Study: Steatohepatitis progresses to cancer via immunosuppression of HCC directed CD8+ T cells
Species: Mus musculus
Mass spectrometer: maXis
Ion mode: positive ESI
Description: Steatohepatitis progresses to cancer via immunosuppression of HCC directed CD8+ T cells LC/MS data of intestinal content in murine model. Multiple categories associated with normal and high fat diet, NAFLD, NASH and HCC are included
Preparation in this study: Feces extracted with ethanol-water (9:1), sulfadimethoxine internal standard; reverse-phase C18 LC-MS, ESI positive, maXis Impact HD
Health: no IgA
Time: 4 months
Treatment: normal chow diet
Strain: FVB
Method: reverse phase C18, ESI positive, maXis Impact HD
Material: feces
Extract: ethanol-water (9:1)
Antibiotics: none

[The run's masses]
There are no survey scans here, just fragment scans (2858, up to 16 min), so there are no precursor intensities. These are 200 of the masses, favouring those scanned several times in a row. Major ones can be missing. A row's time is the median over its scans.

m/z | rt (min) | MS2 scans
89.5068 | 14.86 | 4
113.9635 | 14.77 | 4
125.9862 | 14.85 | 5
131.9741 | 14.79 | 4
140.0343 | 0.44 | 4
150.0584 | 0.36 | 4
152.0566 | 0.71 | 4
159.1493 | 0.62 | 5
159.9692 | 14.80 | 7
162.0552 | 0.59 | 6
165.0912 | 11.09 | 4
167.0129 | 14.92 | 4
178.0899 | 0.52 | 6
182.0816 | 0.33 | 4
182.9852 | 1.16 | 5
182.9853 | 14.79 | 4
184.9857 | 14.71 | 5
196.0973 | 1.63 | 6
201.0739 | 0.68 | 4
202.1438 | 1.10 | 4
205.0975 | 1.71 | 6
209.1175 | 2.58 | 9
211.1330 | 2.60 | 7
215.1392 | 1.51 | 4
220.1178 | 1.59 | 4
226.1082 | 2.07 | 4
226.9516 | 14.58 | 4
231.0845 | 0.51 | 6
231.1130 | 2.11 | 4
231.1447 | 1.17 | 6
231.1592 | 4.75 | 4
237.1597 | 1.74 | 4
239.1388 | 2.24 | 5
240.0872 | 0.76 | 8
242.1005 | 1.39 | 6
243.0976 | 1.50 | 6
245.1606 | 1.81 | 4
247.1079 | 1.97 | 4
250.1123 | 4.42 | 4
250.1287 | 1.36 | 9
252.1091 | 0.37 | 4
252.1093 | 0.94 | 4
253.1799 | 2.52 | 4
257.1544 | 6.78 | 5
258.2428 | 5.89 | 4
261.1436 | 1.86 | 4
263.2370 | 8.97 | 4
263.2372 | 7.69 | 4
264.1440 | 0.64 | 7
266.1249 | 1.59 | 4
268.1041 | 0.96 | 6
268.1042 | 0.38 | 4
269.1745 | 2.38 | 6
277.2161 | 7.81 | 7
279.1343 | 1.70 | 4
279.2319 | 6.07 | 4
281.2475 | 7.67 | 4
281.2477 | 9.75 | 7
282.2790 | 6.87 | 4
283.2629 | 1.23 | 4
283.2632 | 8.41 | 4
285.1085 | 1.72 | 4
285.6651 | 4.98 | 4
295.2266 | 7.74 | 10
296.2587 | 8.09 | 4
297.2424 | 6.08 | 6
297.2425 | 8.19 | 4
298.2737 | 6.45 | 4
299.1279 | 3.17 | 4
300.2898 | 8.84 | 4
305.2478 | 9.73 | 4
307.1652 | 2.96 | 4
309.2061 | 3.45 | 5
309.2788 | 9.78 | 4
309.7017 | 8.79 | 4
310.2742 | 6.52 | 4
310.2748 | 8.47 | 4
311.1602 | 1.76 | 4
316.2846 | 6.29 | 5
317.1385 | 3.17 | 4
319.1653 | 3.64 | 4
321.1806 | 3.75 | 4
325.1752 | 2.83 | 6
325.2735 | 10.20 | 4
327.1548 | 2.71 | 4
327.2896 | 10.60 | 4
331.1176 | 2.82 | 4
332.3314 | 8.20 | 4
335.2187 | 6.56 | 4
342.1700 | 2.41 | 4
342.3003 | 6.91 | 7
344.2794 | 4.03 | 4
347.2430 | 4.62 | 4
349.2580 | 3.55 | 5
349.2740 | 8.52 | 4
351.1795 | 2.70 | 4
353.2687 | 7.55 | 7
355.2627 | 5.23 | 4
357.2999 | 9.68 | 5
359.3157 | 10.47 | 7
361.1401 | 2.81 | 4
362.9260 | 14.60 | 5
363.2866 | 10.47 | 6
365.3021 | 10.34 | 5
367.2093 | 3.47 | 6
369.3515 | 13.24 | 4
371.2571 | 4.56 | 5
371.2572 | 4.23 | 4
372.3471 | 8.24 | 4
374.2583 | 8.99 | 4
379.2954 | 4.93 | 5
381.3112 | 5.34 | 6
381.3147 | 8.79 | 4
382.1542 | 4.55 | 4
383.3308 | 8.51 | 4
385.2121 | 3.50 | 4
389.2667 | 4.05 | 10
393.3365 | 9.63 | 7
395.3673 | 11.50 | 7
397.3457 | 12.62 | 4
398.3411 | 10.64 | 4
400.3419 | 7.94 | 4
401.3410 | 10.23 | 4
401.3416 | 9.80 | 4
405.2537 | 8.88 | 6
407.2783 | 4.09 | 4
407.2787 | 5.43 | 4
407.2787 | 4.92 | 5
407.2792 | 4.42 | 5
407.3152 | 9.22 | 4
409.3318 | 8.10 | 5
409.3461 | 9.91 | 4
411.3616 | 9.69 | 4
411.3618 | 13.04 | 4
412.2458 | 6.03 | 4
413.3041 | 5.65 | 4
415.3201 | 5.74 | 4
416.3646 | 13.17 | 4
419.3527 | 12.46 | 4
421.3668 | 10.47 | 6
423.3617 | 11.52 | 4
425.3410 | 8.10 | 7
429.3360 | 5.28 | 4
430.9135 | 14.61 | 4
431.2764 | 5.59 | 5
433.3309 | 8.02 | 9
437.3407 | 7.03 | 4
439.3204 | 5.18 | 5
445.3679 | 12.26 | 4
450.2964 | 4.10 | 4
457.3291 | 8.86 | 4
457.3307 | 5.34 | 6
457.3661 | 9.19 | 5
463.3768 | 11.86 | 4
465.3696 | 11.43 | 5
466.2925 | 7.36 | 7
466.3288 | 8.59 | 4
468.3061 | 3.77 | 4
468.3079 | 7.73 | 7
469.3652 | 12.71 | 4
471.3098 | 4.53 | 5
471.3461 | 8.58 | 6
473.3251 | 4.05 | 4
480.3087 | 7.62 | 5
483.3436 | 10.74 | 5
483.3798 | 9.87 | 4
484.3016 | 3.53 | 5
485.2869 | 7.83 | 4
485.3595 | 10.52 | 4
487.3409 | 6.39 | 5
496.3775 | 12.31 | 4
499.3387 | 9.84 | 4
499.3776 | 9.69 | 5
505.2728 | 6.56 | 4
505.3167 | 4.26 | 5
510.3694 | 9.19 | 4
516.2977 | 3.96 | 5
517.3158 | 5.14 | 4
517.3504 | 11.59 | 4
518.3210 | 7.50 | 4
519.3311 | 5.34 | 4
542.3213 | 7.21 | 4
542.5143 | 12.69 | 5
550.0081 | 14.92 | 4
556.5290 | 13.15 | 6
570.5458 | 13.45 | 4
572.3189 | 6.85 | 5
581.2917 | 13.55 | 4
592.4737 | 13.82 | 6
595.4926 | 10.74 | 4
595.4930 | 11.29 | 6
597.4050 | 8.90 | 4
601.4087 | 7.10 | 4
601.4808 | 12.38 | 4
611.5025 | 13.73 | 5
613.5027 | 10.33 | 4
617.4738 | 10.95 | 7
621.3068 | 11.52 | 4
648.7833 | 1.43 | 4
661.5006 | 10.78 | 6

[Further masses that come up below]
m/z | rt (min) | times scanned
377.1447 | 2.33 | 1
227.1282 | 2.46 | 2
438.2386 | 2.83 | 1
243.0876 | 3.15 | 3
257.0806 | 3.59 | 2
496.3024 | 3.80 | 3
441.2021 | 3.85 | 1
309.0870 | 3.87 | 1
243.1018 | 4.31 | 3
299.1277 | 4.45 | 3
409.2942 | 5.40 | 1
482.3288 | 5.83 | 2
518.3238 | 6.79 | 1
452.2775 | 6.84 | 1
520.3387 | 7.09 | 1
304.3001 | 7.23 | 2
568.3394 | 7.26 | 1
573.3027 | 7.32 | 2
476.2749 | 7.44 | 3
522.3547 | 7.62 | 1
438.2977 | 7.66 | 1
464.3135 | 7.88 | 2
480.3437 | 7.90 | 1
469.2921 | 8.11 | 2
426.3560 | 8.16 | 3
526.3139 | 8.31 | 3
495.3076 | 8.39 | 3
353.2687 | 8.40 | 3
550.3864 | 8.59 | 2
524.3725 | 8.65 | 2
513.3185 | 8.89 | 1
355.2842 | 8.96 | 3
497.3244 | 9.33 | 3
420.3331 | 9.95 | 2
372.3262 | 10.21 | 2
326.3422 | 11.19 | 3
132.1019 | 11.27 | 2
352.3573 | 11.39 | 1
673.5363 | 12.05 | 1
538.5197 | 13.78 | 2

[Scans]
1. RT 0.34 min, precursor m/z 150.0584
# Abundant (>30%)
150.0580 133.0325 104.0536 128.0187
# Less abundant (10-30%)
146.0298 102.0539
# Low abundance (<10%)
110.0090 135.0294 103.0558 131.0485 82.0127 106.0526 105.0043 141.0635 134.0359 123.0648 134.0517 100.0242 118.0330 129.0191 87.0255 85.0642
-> [M+H]+ of C5H11NO2S: Methionine, CSCCC(N)C(=O)O. Estimated probability 0.91. Class: Carboxylic acids and derivatives.
Ranked candidates for C5H11NO2S [M+H]+:
  Methionine, CSCCC(N)C(=O)O, p=0.91
  none of these, p=0.09
Assigned peaks:
  150.0580 precursor
  133.0325 C5H9O2S+
  104.0536 C4H10NS+

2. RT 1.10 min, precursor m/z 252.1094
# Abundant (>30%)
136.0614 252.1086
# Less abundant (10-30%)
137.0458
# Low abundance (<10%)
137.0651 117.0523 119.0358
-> [M+H]+ of C10H13N5O3; best candidate, uncertain: Deoxyadenosine, Nc1ncnc2c1ncn2C1CC(O)C(CO)O1. Estimated probability 0.60.
Ranked candidates for C10H13N5O3 [M+H]+:
  Deoxyadenosine, Nc1ncnc2c1ncn2C1CC(O)C(CO)O1, p=0.60
  5'-deoxyadenosine, CC1OC(n2cnc3c(N)ncnc32)C(O)C1O, p=0.04
  cordycepin, Nc1ncnc2c1ncn2C1OC(CO)CC1O, p=0.04
  none of these, p=0.32
Assigned peaks:
  252.1086 precursor
  137.0458 C5H5N4O+
  136.0614 C5H6N5+

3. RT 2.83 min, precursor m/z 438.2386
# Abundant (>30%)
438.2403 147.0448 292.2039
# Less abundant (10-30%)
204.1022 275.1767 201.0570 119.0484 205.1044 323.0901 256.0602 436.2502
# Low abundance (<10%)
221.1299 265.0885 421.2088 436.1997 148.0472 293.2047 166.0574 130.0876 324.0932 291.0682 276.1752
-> [M+H]+ of C25H31N3O4; probably Dicoumaroyl Spermidine, O=C(C=Cc1ccc(O)cc1)NCCCCNCCCNC(=O)C=Cc1ccc(O)cc1 or a near isomer. Estimated probability 0.76.
Ranked candidates for C25H31N3O4 [M+H]+:
  Dicoumaroyl Spermidine, O=C(C=Cc1ccc(O)cc1)NCCCCNCCCNC(=O)C=Cc1ccc(O)cc1, p=0.50
  O=C1CC(c2ccc(O)cc2)NCCCN(C(=O)C=Cc2ccc(O)cc2)CCCCN1, p=0.18
  none of these, p=0.32
Assigned peaks:
  438.2403 precursor
  292.2039 C18H28O3+•
  276.1752 C20H22N+
  256.0602 C14H10NO4+
  204.1022 C12H14NO2+
  147.0448 C9H7O2+
  119.0484 C8H7O+

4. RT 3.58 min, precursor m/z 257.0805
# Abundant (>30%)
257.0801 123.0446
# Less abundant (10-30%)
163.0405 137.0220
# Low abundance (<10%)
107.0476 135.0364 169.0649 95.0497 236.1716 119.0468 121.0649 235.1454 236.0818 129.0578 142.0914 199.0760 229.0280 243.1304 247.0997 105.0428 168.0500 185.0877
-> [M+H]+ of C15H12O4; a weak lead is Dihydrodaidzein, O=C1c2ccc(O)cc2OCC1c1ccc(O)cc1 or something close to it.

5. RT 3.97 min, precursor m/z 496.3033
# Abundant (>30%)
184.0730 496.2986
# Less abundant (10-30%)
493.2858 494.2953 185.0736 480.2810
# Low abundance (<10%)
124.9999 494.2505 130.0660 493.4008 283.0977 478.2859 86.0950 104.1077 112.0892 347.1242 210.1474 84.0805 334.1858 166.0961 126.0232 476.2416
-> A weak lead: PC 15:0, C23H46NO8P, [M+H]+. Estimated probability 0.63.
Assigned peaks:
  496.2986 precursor
  184.0730 C5H15NO4P+
  130.0660 C9H8N+
  124.9999 C2H6O4P+

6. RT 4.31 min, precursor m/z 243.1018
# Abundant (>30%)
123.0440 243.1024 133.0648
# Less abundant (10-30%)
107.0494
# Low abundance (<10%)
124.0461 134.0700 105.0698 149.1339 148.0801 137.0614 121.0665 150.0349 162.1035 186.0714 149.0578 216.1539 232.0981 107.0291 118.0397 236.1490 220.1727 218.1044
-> Likely Equol, Oc1ccc(C2COc3cc(O)ccc3C2)cc1 (C15H14O3, [M+H]+). Estimated probability 0.88.
Ranked candidates for C15H14O3 [M+H]+:
  Equol, Oc1ccc(C2COc3cc(O)ccc3C2)cc1, p=0.88
  none of these, p=0.12
Assigned peaks:
  243.1024 precursor
  133.0648 C9H9O+
  123.0440 C7H7O2+
  107.0494 C7H7O+ hydroxybenzyl
  105.0698 C8H9+

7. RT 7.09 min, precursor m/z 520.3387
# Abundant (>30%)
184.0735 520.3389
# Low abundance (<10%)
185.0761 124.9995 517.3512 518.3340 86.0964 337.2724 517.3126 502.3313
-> Probably LPC 18:2, C26H50NO7P, as [M+H]+. Estimated probability 0.84.
Assigned peaks:
  184.0735 C5H15NO4P+
  124.9995 C2H6O4P+

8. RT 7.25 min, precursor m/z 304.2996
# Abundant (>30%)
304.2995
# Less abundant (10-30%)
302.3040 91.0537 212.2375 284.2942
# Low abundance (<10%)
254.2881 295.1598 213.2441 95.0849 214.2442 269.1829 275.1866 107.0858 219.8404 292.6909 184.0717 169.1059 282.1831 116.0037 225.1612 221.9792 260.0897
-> Benzododecinium, CCCCCCCCCCCC[N+](C)(C)Cc1ccccc1 or a close isomer (C21H38N, [M]+).

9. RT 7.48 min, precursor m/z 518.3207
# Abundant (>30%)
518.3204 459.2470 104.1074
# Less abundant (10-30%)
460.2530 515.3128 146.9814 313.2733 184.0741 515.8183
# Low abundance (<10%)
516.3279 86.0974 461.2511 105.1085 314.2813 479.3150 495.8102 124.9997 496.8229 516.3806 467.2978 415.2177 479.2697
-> C24H50NO7P, [M+Na]+: LPC 16:0 or an isomer (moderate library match). The spectrum gives chain length, not branching or attachment site.
Assigned peaks:
  518.3204 precursor
  459.2470 C21H41NaO7P+
  313.2733 C19H37O3+
  146.9814 C2H5NaO4P+
  104.1074 C5H14NO+
  86.0974 C5H12N+

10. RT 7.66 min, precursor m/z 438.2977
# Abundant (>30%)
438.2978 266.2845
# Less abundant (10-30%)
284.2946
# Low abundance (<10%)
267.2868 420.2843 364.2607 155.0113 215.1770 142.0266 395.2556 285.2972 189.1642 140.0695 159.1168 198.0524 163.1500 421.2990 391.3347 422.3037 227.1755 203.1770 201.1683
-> [M+H]+ of C21H44NO6P. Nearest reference: LPE O-16:1; the fit is partial.
Assigned peaks:
  364.2607 C18H39NO4P+
  284.2946 C18H38NO+
  266.2845 C18H36N+
  198.0524 C5H13NO5P+
  155.0113 C3H8O5P+
  142.0266 C2H9NO4P+

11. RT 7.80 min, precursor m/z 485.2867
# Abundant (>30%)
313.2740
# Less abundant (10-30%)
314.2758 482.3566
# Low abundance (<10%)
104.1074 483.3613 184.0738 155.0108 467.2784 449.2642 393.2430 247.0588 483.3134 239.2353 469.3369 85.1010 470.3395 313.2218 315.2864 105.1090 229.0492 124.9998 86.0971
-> A weak lead: LPG 16:0, C22H45O9P, [M+H]+. This scan alone may not settle the call. Estimated probability 0.69.
Assigned peaks:
  467.2784 C22H44O8P+
  449.2642 C22H42O7P+
  313.2740 C19H37O3+
  155.0108 C3H8O5P+

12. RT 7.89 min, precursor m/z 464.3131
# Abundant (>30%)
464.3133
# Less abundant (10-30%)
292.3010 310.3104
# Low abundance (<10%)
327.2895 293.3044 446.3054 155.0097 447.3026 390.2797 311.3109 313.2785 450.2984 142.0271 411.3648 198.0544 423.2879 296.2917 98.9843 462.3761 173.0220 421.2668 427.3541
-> A weak lead: LPE O-18:2, C23H46NO6P, [M+H]+. Estimated probability 0.55.
Assigned peaks:
  464.3133 precursor
  450.2984 C22H45NO6P+
  423.2879 C21H44O6P+
  327.2895 C20H39O3+
  310.3104 C20H40NO+
  292.3010 C20H38N+
  155.0097 C3H8O5P+
  142.0271 C2H9NO4P+
  98.9843 H4O4P+

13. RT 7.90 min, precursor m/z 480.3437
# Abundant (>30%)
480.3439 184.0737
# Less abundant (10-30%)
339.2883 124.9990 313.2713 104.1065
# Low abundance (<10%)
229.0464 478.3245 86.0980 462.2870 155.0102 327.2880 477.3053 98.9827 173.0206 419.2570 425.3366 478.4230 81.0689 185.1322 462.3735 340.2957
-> A weak lead: LPC O-16:1, C24H50NO6P, [M+H]+. Estimated probability 0.58.
Assigned peaks:
  480.3439 precursor
  339.2883 C21H39O3+
  327.2880 C20H39O3+
  185.1322 C14H17+
  184.0737 C5H15NO4P+
  173.0206 C3H10O6P+
  155.0102 C3H8O5P+
  124.9990 C2H6O4P+
  104.1065 C5H14NO+
  81.0689 C6H9+

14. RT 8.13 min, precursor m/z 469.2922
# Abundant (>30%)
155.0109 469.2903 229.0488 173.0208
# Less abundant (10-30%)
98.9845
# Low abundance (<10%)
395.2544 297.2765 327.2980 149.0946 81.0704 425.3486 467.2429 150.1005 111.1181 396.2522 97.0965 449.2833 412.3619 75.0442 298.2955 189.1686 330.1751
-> Lipid LPG O-16:1 (C22H45O8P, [M+H]+); chains and positions are not fixed. Estimated probability 0.91.
Assigned peaks:
  469.2903 precursor
  395.2544 C19H40O6P+
  173.0208 C3H10O6P+
  155.0109 C3H8O5P+
  98.9845 H4O4P+

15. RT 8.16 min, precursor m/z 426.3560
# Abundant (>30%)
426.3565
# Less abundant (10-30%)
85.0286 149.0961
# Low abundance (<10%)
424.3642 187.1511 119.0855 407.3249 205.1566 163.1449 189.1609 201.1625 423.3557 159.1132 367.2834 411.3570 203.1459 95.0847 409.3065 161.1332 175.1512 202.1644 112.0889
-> [M+H]+ of CAR 18:1, C25H47NO4 (rule-based lipid annotation).
Assigned peaks:
  426.3565 precursor
  367.2834 C22H39O4+
  161.1332 C12H17+
  149.0961 C10H13O+
  119.0855 C9H11+
  95.0847 C7H11+
  85.0286 C4H5O2+

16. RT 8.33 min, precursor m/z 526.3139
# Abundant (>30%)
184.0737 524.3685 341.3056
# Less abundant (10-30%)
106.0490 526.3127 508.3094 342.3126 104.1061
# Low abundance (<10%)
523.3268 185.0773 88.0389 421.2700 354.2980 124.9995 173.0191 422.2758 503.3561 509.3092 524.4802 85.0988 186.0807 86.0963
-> Probably LPS 18:0, C24H48NO9P, as [M+H]+. This scan alone may not settle the call. Estimated probability 0.70.
Assigned peaks:
  526.3127 precursor
  421.2700 C21H42O6P+
  341.3056 C21H41O3+
  184.0737 C5H15NO4P+
  124.9995 C2H6O4P+
  106.0490 C3H8NO3+
  104.1061 C5H14NO+
  88.0389 C3H6NO2+

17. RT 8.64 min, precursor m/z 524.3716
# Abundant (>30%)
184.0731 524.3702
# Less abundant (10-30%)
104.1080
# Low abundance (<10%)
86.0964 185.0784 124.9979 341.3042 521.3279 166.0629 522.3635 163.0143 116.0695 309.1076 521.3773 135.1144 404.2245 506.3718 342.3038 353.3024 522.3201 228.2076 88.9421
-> LPC 18:0, C26H54NO7P, [M+H]+; lysophosphatidylcholine by its class-specific fragments.
Assigned peaks:
  524.3702 precursor
  341.3042 C21H41O3+
  184.0731 C5H15NO4P+
  86.0964 C5H12N+

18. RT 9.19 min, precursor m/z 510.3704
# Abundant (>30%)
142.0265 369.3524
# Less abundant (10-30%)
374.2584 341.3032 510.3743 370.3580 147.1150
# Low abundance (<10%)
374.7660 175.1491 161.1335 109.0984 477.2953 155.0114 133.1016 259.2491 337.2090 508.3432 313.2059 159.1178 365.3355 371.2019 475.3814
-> [M+H]+ of C29H52NO4P; probably CC(C)CCCC(C)C1CCC2C3CC=C4CC(OP(=O)(O)OCCN)CCC4(C)C3CCC12C or a near isomer. Estimated probability 0.71. Class: Steroids and steroid derivatives.
Ranked candidates for C29H52NO4P [M+H]+:
  CC(C)CCCC(C)C1CCC2C3CC=C4CC(OP(=O)(O)OCCN)CCC4(C)C3CCC12C, p=0.33
  none of these, p=0.67
Assigned peaks:
  510.3743 precursor
  369.3524 C27H45+
  159.1178 C12H15+
  142.0265 C2H9NO4P+
  133.1016 C10H13+

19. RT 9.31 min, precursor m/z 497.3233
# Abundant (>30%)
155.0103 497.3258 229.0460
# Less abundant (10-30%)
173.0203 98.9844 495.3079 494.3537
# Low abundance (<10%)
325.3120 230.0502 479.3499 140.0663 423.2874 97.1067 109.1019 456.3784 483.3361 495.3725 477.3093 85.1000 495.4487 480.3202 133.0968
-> A weak lead: LPG O-18:1, C24H49O8P, [M+H]+. This scan alone may not settle the call. Estimated probability 0.54.
Assigned peaks:
  497.3258 precursor
  423.2874 C21H44O6P+
  173.0203 C3H10O6P+
  155.0103 C3H8O5P+
  109.1019 C8H13+
  98.9844 H4O4P+

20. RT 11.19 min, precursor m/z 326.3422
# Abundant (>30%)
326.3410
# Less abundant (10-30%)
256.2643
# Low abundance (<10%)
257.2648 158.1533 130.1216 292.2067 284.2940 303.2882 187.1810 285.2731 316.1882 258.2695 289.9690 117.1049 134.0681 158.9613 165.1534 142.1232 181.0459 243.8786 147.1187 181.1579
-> [M+H]+ of C21H43NO; probably amylamine-C16:0, CCCCCCCCCCCCCCCC(=O)NCCCCC or a near isomer. Estimated probability 0.79.
Ranked candidates for C21H43NO [M+H]+:
  amylamine-C16:0, CCCCCCCCCCCCCCCC(=O)NCCCCC, p=0.14
  none of these, p=0.86
Assigned peaks:
  326.3410 precursor
  284.2940 C18H38NO+
  256.2643 C16H34NO+
  158.1533 C9H20NO+
  142.1232 C8H16NO+

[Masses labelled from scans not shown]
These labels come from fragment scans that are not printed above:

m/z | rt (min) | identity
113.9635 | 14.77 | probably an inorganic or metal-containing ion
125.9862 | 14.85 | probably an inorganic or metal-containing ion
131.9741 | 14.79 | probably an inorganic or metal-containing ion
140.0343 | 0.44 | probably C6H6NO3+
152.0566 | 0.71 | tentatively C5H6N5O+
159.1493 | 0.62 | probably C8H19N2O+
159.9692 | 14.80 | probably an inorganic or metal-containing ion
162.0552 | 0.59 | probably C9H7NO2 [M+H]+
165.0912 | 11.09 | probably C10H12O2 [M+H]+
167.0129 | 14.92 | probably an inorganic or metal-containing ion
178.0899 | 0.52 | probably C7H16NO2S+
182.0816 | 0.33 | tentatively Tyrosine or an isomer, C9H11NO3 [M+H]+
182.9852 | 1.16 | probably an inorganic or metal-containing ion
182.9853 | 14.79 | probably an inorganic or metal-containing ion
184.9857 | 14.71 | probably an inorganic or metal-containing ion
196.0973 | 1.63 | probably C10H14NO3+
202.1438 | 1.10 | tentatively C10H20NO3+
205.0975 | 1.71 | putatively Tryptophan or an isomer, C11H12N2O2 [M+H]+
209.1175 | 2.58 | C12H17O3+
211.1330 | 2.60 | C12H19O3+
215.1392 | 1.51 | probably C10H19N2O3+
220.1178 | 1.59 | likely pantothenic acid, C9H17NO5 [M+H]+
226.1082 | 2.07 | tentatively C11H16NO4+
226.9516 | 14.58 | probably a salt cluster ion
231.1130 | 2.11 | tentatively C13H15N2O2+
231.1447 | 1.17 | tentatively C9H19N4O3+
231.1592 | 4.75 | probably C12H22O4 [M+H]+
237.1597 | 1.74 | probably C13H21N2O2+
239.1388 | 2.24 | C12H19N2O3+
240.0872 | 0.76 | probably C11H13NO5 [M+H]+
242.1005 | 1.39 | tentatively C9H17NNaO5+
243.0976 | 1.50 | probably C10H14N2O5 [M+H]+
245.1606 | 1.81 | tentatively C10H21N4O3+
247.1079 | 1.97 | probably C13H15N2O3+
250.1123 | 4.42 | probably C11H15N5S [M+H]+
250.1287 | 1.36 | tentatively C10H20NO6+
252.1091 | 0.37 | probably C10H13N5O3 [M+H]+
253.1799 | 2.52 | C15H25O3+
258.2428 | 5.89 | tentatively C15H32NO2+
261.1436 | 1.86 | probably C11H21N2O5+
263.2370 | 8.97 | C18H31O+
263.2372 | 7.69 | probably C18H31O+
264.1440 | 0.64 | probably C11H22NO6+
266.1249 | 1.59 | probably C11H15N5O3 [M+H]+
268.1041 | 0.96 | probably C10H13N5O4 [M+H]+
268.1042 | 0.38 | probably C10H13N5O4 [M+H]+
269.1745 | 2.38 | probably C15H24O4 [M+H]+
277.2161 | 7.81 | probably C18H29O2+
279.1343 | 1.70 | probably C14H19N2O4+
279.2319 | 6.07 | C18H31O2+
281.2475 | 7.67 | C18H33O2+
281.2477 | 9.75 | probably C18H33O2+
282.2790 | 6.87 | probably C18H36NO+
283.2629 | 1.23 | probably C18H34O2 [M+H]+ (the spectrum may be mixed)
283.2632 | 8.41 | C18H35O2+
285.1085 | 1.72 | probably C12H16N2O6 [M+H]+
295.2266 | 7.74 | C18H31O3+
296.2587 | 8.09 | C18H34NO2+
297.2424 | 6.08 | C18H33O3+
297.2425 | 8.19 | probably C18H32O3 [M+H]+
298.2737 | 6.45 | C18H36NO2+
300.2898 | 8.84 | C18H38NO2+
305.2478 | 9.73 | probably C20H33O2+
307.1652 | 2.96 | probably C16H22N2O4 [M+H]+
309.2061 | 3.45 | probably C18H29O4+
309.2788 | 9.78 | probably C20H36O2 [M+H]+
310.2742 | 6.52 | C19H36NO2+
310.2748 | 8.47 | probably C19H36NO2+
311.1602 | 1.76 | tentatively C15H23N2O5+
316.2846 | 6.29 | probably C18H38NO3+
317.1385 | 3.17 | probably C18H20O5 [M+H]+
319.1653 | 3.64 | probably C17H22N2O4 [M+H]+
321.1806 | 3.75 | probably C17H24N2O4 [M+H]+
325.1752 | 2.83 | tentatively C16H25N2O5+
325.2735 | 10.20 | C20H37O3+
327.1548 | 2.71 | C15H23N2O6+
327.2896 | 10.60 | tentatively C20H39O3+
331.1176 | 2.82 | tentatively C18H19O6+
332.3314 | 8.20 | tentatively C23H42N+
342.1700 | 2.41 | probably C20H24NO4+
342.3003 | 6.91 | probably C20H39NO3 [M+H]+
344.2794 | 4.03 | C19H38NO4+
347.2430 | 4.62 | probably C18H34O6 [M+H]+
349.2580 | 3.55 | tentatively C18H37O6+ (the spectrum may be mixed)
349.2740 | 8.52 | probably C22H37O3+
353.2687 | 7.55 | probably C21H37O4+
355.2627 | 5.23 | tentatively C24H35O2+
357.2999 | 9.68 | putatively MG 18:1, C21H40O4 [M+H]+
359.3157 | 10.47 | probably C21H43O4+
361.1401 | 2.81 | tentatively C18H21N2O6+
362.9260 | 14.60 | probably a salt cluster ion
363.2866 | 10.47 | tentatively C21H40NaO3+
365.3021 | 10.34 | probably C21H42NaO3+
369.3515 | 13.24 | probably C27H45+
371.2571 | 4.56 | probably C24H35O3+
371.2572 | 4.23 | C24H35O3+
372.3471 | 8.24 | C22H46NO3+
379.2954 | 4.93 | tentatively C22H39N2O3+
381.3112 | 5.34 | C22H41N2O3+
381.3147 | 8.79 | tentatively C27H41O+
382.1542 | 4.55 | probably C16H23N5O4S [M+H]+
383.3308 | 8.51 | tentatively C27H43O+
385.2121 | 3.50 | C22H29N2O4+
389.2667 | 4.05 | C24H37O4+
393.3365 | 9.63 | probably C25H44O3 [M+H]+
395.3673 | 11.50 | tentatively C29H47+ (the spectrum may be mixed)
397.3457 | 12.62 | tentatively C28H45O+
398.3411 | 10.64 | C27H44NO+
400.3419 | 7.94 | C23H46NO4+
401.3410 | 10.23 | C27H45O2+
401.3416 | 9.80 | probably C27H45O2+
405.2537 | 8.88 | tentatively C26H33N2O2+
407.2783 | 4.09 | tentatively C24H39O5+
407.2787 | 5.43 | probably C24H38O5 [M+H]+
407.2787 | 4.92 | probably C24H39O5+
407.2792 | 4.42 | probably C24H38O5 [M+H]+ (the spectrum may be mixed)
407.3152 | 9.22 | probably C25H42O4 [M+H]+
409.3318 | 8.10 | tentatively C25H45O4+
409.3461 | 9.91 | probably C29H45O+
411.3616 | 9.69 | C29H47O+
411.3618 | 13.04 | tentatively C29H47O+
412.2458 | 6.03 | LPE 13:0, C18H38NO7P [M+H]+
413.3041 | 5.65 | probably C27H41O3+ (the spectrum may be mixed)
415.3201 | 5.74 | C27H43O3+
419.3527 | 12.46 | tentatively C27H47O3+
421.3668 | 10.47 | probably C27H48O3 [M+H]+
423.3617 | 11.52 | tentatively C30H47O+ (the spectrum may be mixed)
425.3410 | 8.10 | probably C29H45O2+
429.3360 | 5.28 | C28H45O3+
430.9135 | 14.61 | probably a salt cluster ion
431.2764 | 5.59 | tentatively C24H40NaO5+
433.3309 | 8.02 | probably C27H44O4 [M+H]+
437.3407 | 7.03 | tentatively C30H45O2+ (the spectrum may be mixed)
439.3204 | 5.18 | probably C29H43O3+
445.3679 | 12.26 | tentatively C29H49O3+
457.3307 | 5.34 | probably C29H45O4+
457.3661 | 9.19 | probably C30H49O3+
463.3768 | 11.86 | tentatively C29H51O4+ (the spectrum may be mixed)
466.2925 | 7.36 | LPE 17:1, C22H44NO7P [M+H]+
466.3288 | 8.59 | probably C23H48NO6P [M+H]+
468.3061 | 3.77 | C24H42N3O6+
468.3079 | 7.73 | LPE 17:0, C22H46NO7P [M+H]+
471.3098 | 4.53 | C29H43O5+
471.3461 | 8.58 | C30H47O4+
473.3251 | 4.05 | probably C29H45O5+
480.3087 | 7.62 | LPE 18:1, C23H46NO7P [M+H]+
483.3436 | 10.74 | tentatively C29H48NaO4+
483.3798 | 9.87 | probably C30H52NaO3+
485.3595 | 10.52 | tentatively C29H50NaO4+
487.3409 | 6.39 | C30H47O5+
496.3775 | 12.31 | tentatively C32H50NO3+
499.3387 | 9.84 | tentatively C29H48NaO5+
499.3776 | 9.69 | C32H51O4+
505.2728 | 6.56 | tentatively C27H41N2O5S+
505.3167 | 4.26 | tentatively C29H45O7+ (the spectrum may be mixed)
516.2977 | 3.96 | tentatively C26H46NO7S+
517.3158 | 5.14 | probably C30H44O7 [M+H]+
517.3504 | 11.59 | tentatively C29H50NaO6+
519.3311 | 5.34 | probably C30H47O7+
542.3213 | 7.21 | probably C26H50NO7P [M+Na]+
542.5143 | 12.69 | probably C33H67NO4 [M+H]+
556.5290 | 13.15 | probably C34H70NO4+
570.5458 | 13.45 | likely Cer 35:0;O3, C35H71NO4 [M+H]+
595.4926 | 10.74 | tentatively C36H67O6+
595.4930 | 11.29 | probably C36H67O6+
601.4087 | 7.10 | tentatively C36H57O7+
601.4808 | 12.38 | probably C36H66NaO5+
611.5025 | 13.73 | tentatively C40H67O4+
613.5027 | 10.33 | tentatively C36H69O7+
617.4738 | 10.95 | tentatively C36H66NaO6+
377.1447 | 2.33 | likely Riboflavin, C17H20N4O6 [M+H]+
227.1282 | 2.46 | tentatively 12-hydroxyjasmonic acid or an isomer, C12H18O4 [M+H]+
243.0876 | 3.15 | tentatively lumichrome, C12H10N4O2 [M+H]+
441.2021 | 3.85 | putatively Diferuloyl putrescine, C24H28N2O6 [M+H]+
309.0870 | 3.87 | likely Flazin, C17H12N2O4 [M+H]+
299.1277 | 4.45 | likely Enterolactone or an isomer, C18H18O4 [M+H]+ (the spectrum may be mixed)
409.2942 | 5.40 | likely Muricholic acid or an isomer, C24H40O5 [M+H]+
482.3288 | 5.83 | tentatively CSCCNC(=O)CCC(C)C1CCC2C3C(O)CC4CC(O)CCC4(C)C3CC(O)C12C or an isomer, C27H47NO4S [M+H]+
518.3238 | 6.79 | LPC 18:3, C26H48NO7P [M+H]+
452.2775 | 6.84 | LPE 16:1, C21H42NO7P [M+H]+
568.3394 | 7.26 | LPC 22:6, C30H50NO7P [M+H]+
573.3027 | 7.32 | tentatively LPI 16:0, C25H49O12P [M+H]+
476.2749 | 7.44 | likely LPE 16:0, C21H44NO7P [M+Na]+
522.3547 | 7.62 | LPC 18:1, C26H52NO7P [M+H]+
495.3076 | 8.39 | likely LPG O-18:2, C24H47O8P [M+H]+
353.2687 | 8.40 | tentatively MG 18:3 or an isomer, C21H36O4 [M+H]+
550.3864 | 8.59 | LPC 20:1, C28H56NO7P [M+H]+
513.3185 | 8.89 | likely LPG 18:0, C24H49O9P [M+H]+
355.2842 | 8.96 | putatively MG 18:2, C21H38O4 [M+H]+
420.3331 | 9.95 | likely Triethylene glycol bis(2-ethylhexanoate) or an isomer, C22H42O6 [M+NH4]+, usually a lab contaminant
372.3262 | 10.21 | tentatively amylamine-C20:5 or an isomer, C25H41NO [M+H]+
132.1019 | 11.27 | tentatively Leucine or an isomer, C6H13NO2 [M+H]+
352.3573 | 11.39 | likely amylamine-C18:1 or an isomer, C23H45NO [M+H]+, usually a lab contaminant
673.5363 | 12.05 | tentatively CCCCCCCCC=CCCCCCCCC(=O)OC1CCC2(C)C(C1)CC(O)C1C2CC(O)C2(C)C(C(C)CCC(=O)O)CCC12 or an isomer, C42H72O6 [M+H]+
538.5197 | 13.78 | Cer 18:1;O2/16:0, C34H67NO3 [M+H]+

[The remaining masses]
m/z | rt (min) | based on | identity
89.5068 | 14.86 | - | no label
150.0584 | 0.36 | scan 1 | Methionine, C5H11NO2S [M+H]+
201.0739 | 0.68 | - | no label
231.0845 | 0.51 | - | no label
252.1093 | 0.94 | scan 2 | tentatively Deoxyadenosine, C10H13N5O3 [M+H]+
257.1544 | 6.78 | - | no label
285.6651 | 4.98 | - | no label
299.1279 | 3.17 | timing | probably [M+H-H2O]+ of the molecule that gives 317.1385 (C18H20O5)
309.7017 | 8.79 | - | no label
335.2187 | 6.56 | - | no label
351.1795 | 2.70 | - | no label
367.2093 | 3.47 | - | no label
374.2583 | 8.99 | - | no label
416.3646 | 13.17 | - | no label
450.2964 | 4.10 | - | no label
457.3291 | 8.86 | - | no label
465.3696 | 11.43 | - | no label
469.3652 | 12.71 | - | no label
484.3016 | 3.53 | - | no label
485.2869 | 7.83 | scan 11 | tentatively LPG 16:0, C22H45O9P [M+H]+
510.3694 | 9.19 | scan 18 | likely CC(C)CCCC(C)C1CCC2C3CC=C4CC(OP(=O)(O)OCCN)CCC4(C)C3CCC12C or an isomer, C29H52NO4P [M+H]+
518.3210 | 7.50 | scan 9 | tentatively LPC 16:0 or an isomer, C24H50NO7P [M+Na]+
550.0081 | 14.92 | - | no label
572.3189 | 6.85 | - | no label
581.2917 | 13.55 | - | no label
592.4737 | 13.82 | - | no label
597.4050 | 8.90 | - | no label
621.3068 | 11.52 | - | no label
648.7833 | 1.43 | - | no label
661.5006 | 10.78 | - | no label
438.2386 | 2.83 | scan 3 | likely Dicoumaroyl Spermidine or an isomer, C25H31N3O4 [M+H]+
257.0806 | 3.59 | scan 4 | tentatively Dihydrodaidzein or an isomer, C15H12O4 [M+H]+
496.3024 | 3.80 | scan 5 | tentatively PC 15:0, C23H46NO8P [M+H]+
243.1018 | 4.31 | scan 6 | likely Equol, C15H14O3 [M+H]+
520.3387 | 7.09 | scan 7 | likely LPC 18:2, C26H50NO7P [M+H]+
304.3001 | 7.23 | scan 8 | likely Benzododecinium or an isomer, C21H38N [M]+, usually a lab contaminant
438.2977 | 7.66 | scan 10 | tentatively LPE O-16:1 or an isomer, C21H44NO6P [M+H]+
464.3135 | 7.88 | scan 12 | tentatively LPE O-18:2, C23H46NO6P [M+H]+
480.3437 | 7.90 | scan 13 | tentatively LPC O-16:1, C24H50NO6P [M+H]+
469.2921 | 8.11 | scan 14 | LPG O-16:1, C22H45O8P [M+H]+
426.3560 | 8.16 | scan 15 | CAR 18:1, C25H47NO4 [M+H]+
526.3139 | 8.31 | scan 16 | likely LPS 18:0, C24H48NO9P [M+H]+
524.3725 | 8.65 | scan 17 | LPC 18:0, C26H54NO7P [M+H]+
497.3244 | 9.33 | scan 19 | tentatively LPG O-18:1, C24H49O8P [M+H]+
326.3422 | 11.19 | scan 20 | likely amylamine-C16:0 or an isomer, C21H43NO [M+H]+, usually a lab contaminant

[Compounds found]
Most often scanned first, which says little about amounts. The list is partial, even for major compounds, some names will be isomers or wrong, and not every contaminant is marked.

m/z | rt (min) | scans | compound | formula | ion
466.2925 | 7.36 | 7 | LPE 17:1 | C22H44NO7P | [M+H]+
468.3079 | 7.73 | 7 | LPE 17:0 | C22H46NO7P | [M+H]+
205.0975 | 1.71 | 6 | putatively Tryptophan or an isomer | C11H12N2O2 | [M+H]+
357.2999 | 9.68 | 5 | putatively MG 18:1 | C21H40O4 | [M+H]+
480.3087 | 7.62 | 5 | LPE 18:1 | C23H46NO7P | [M+H]+
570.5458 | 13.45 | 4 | likely Cer 35:0;O3 | C35H71NO4 | [M+H]+
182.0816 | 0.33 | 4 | tentatively Tyrosine or an isomer | C9H11NO3 | [M+H]+
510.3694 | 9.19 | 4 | likely CC(C)CCCC(C)C1CCC2C3CC=C4CC(OP(=O)(O)OCCN)CCC4(C)C3CCC12C or an isomer | C29H52NO4P | [M+H]+
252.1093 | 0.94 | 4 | tentatively Deoxyadenosine | C10H13N5O3 | [M+H]+
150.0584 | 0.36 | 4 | Methionine | C5H11NO2S | [M+H]+
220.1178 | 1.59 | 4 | likely pantothenic acid | C9H17NO5 | [M+H]+
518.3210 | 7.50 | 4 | tentatively LPC 16:0 or an isomer | C24H50NO7P | [M+Na]+
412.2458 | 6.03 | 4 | LPE 13:0 | C18H38NO7P | [M+H]+
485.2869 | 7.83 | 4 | tentatively LPG 16:0 | C22H45O9P | [M+H]+
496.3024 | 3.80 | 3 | tentatively PC 15:0 | C23H46NO8P | [M+H]+
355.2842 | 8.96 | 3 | putatively MG 18:2 | C21H38O4 | [M+H]+
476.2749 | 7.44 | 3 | likely LPE 16:0 | C21H44NO7P | [M+Na]+
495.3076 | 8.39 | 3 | likely LPG O-18:2 | C24H47O8P | [M+H]+
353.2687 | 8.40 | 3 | tentatively MG 18:3 or an isomer | C21H36O4 | [M+H]+
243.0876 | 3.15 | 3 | tentatively lumichrome | C12H10N4O2 | [M+H]+
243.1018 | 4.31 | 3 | likely Equol | C15H14O3 | [M+H]+
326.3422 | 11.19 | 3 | likely amylamine-C16:0 or an isomer, usually a lab contaminant | C21H43NO | [M+H]+
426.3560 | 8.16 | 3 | CAR 18:1 | C25H47NO4 | [M+H]+
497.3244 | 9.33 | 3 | tentatively LPG O-18:1 | C24H49O8P | [M+H]+
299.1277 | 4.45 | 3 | likely Enterolactone or an isomer (the spectrum may be mixed) | C18H18O4 | [M+H]+
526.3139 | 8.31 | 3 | likely LPS 18:0 | C24H48NO9P | [M+H]+
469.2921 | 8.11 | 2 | LPG O-16:1 | C22H45O8P | [M+H]+
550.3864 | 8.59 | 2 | LPC 20:1 | C28H56NO7P | [M+H]+
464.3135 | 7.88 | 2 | tentatively LPE O-18:2 | C23H46NO6P | [M+H]+
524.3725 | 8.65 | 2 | LPC 18:0 | C26H54NO7P | [M+H]+
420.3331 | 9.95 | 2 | likely Triethylene glycol bis(2-ethylhexanoate) or an isomer, usually a lab contaminant | C22H42O6 | [M+NH4]+
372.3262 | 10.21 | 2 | tentatively amylamine-C20:5 or an isomer | C25H41NO | [M+H]+
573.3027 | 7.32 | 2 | tentatively LPI 16:0 | C25H49O12P | [M+H]+
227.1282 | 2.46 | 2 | tentatively 12-hydroxyjasmonic acid or an isomer | C12H18O4 | [M+H]+
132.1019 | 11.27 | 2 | tentatively Leucine or an isomer | C6H13NO2 | [M+H]+
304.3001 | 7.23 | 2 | likely Benzododecinium or an isomer, usually a lab contaminant | C21H38N | [M]+
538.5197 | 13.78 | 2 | Cer 18:1;O2/16:0 | C34H67NO3 | [M+H]+
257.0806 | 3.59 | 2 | tentatively Dihydrodaidzein or an isomer | C15H12O4 | [M+H]+
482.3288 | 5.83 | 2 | tentatively CSCCNC(=O)CCC(C)C1CCC2C3C(O)CC4CC(O)CCC4(C)C3CC(O)C12C or an isomer | C27H47NO4S | [M+H]+
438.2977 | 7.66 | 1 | tentatively LPE O-16:1 or an isomer | C21H44NO6P | [M+H]+
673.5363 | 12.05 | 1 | tentatively CCCCCCCCC=CCCCCCCCC(=O)OC1CCC2(C)C(C1)CC(O)C1C2CC(O)C2(C)C(C(C)CCC(=O)O)CCC12 or an isomer | C42H72O6 | [M+H]+
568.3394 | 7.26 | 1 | LPC 22:6 | C30H50NO7P | [M+H]+
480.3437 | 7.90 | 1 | tentatively LPC O-16:1 | C24H50NO6P | [M+H]+
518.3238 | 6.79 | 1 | LPC 18:3 | C26H48NO7P | [M+H]+
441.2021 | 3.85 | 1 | putatively Diferuloyl putrescine | C24H28N2O6 | [M+H]+
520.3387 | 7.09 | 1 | likely LPC 18:2 | C26H50NO7P | [M+H]+
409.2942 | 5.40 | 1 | likely Muricholic acid or an isomer | C24H40O5 | [M+H]+
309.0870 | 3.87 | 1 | likely Flazin | C17H12N2O4 | [M+H]+
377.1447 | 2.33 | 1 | likely Riboflavin | C17H20N4O6 | [M+H]+
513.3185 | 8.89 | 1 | likely LPG 18:0 | C24H49O9P | [M+H]+
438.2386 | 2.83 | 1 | likely Dicoumaroyl Spermidine or an isomer | C25H31N3O4 | [M+H]+
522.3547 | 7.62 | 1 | LPC 18:1 | C26H52NO7P | [M+H]+
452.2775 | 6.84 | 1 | LPE 16:1 | C21H42NO7P | [M+H]+
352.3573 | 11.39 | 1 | likely amylamine-C18:1 or an isomer, usually a lab contaminant | C23H45NO | [M+H]+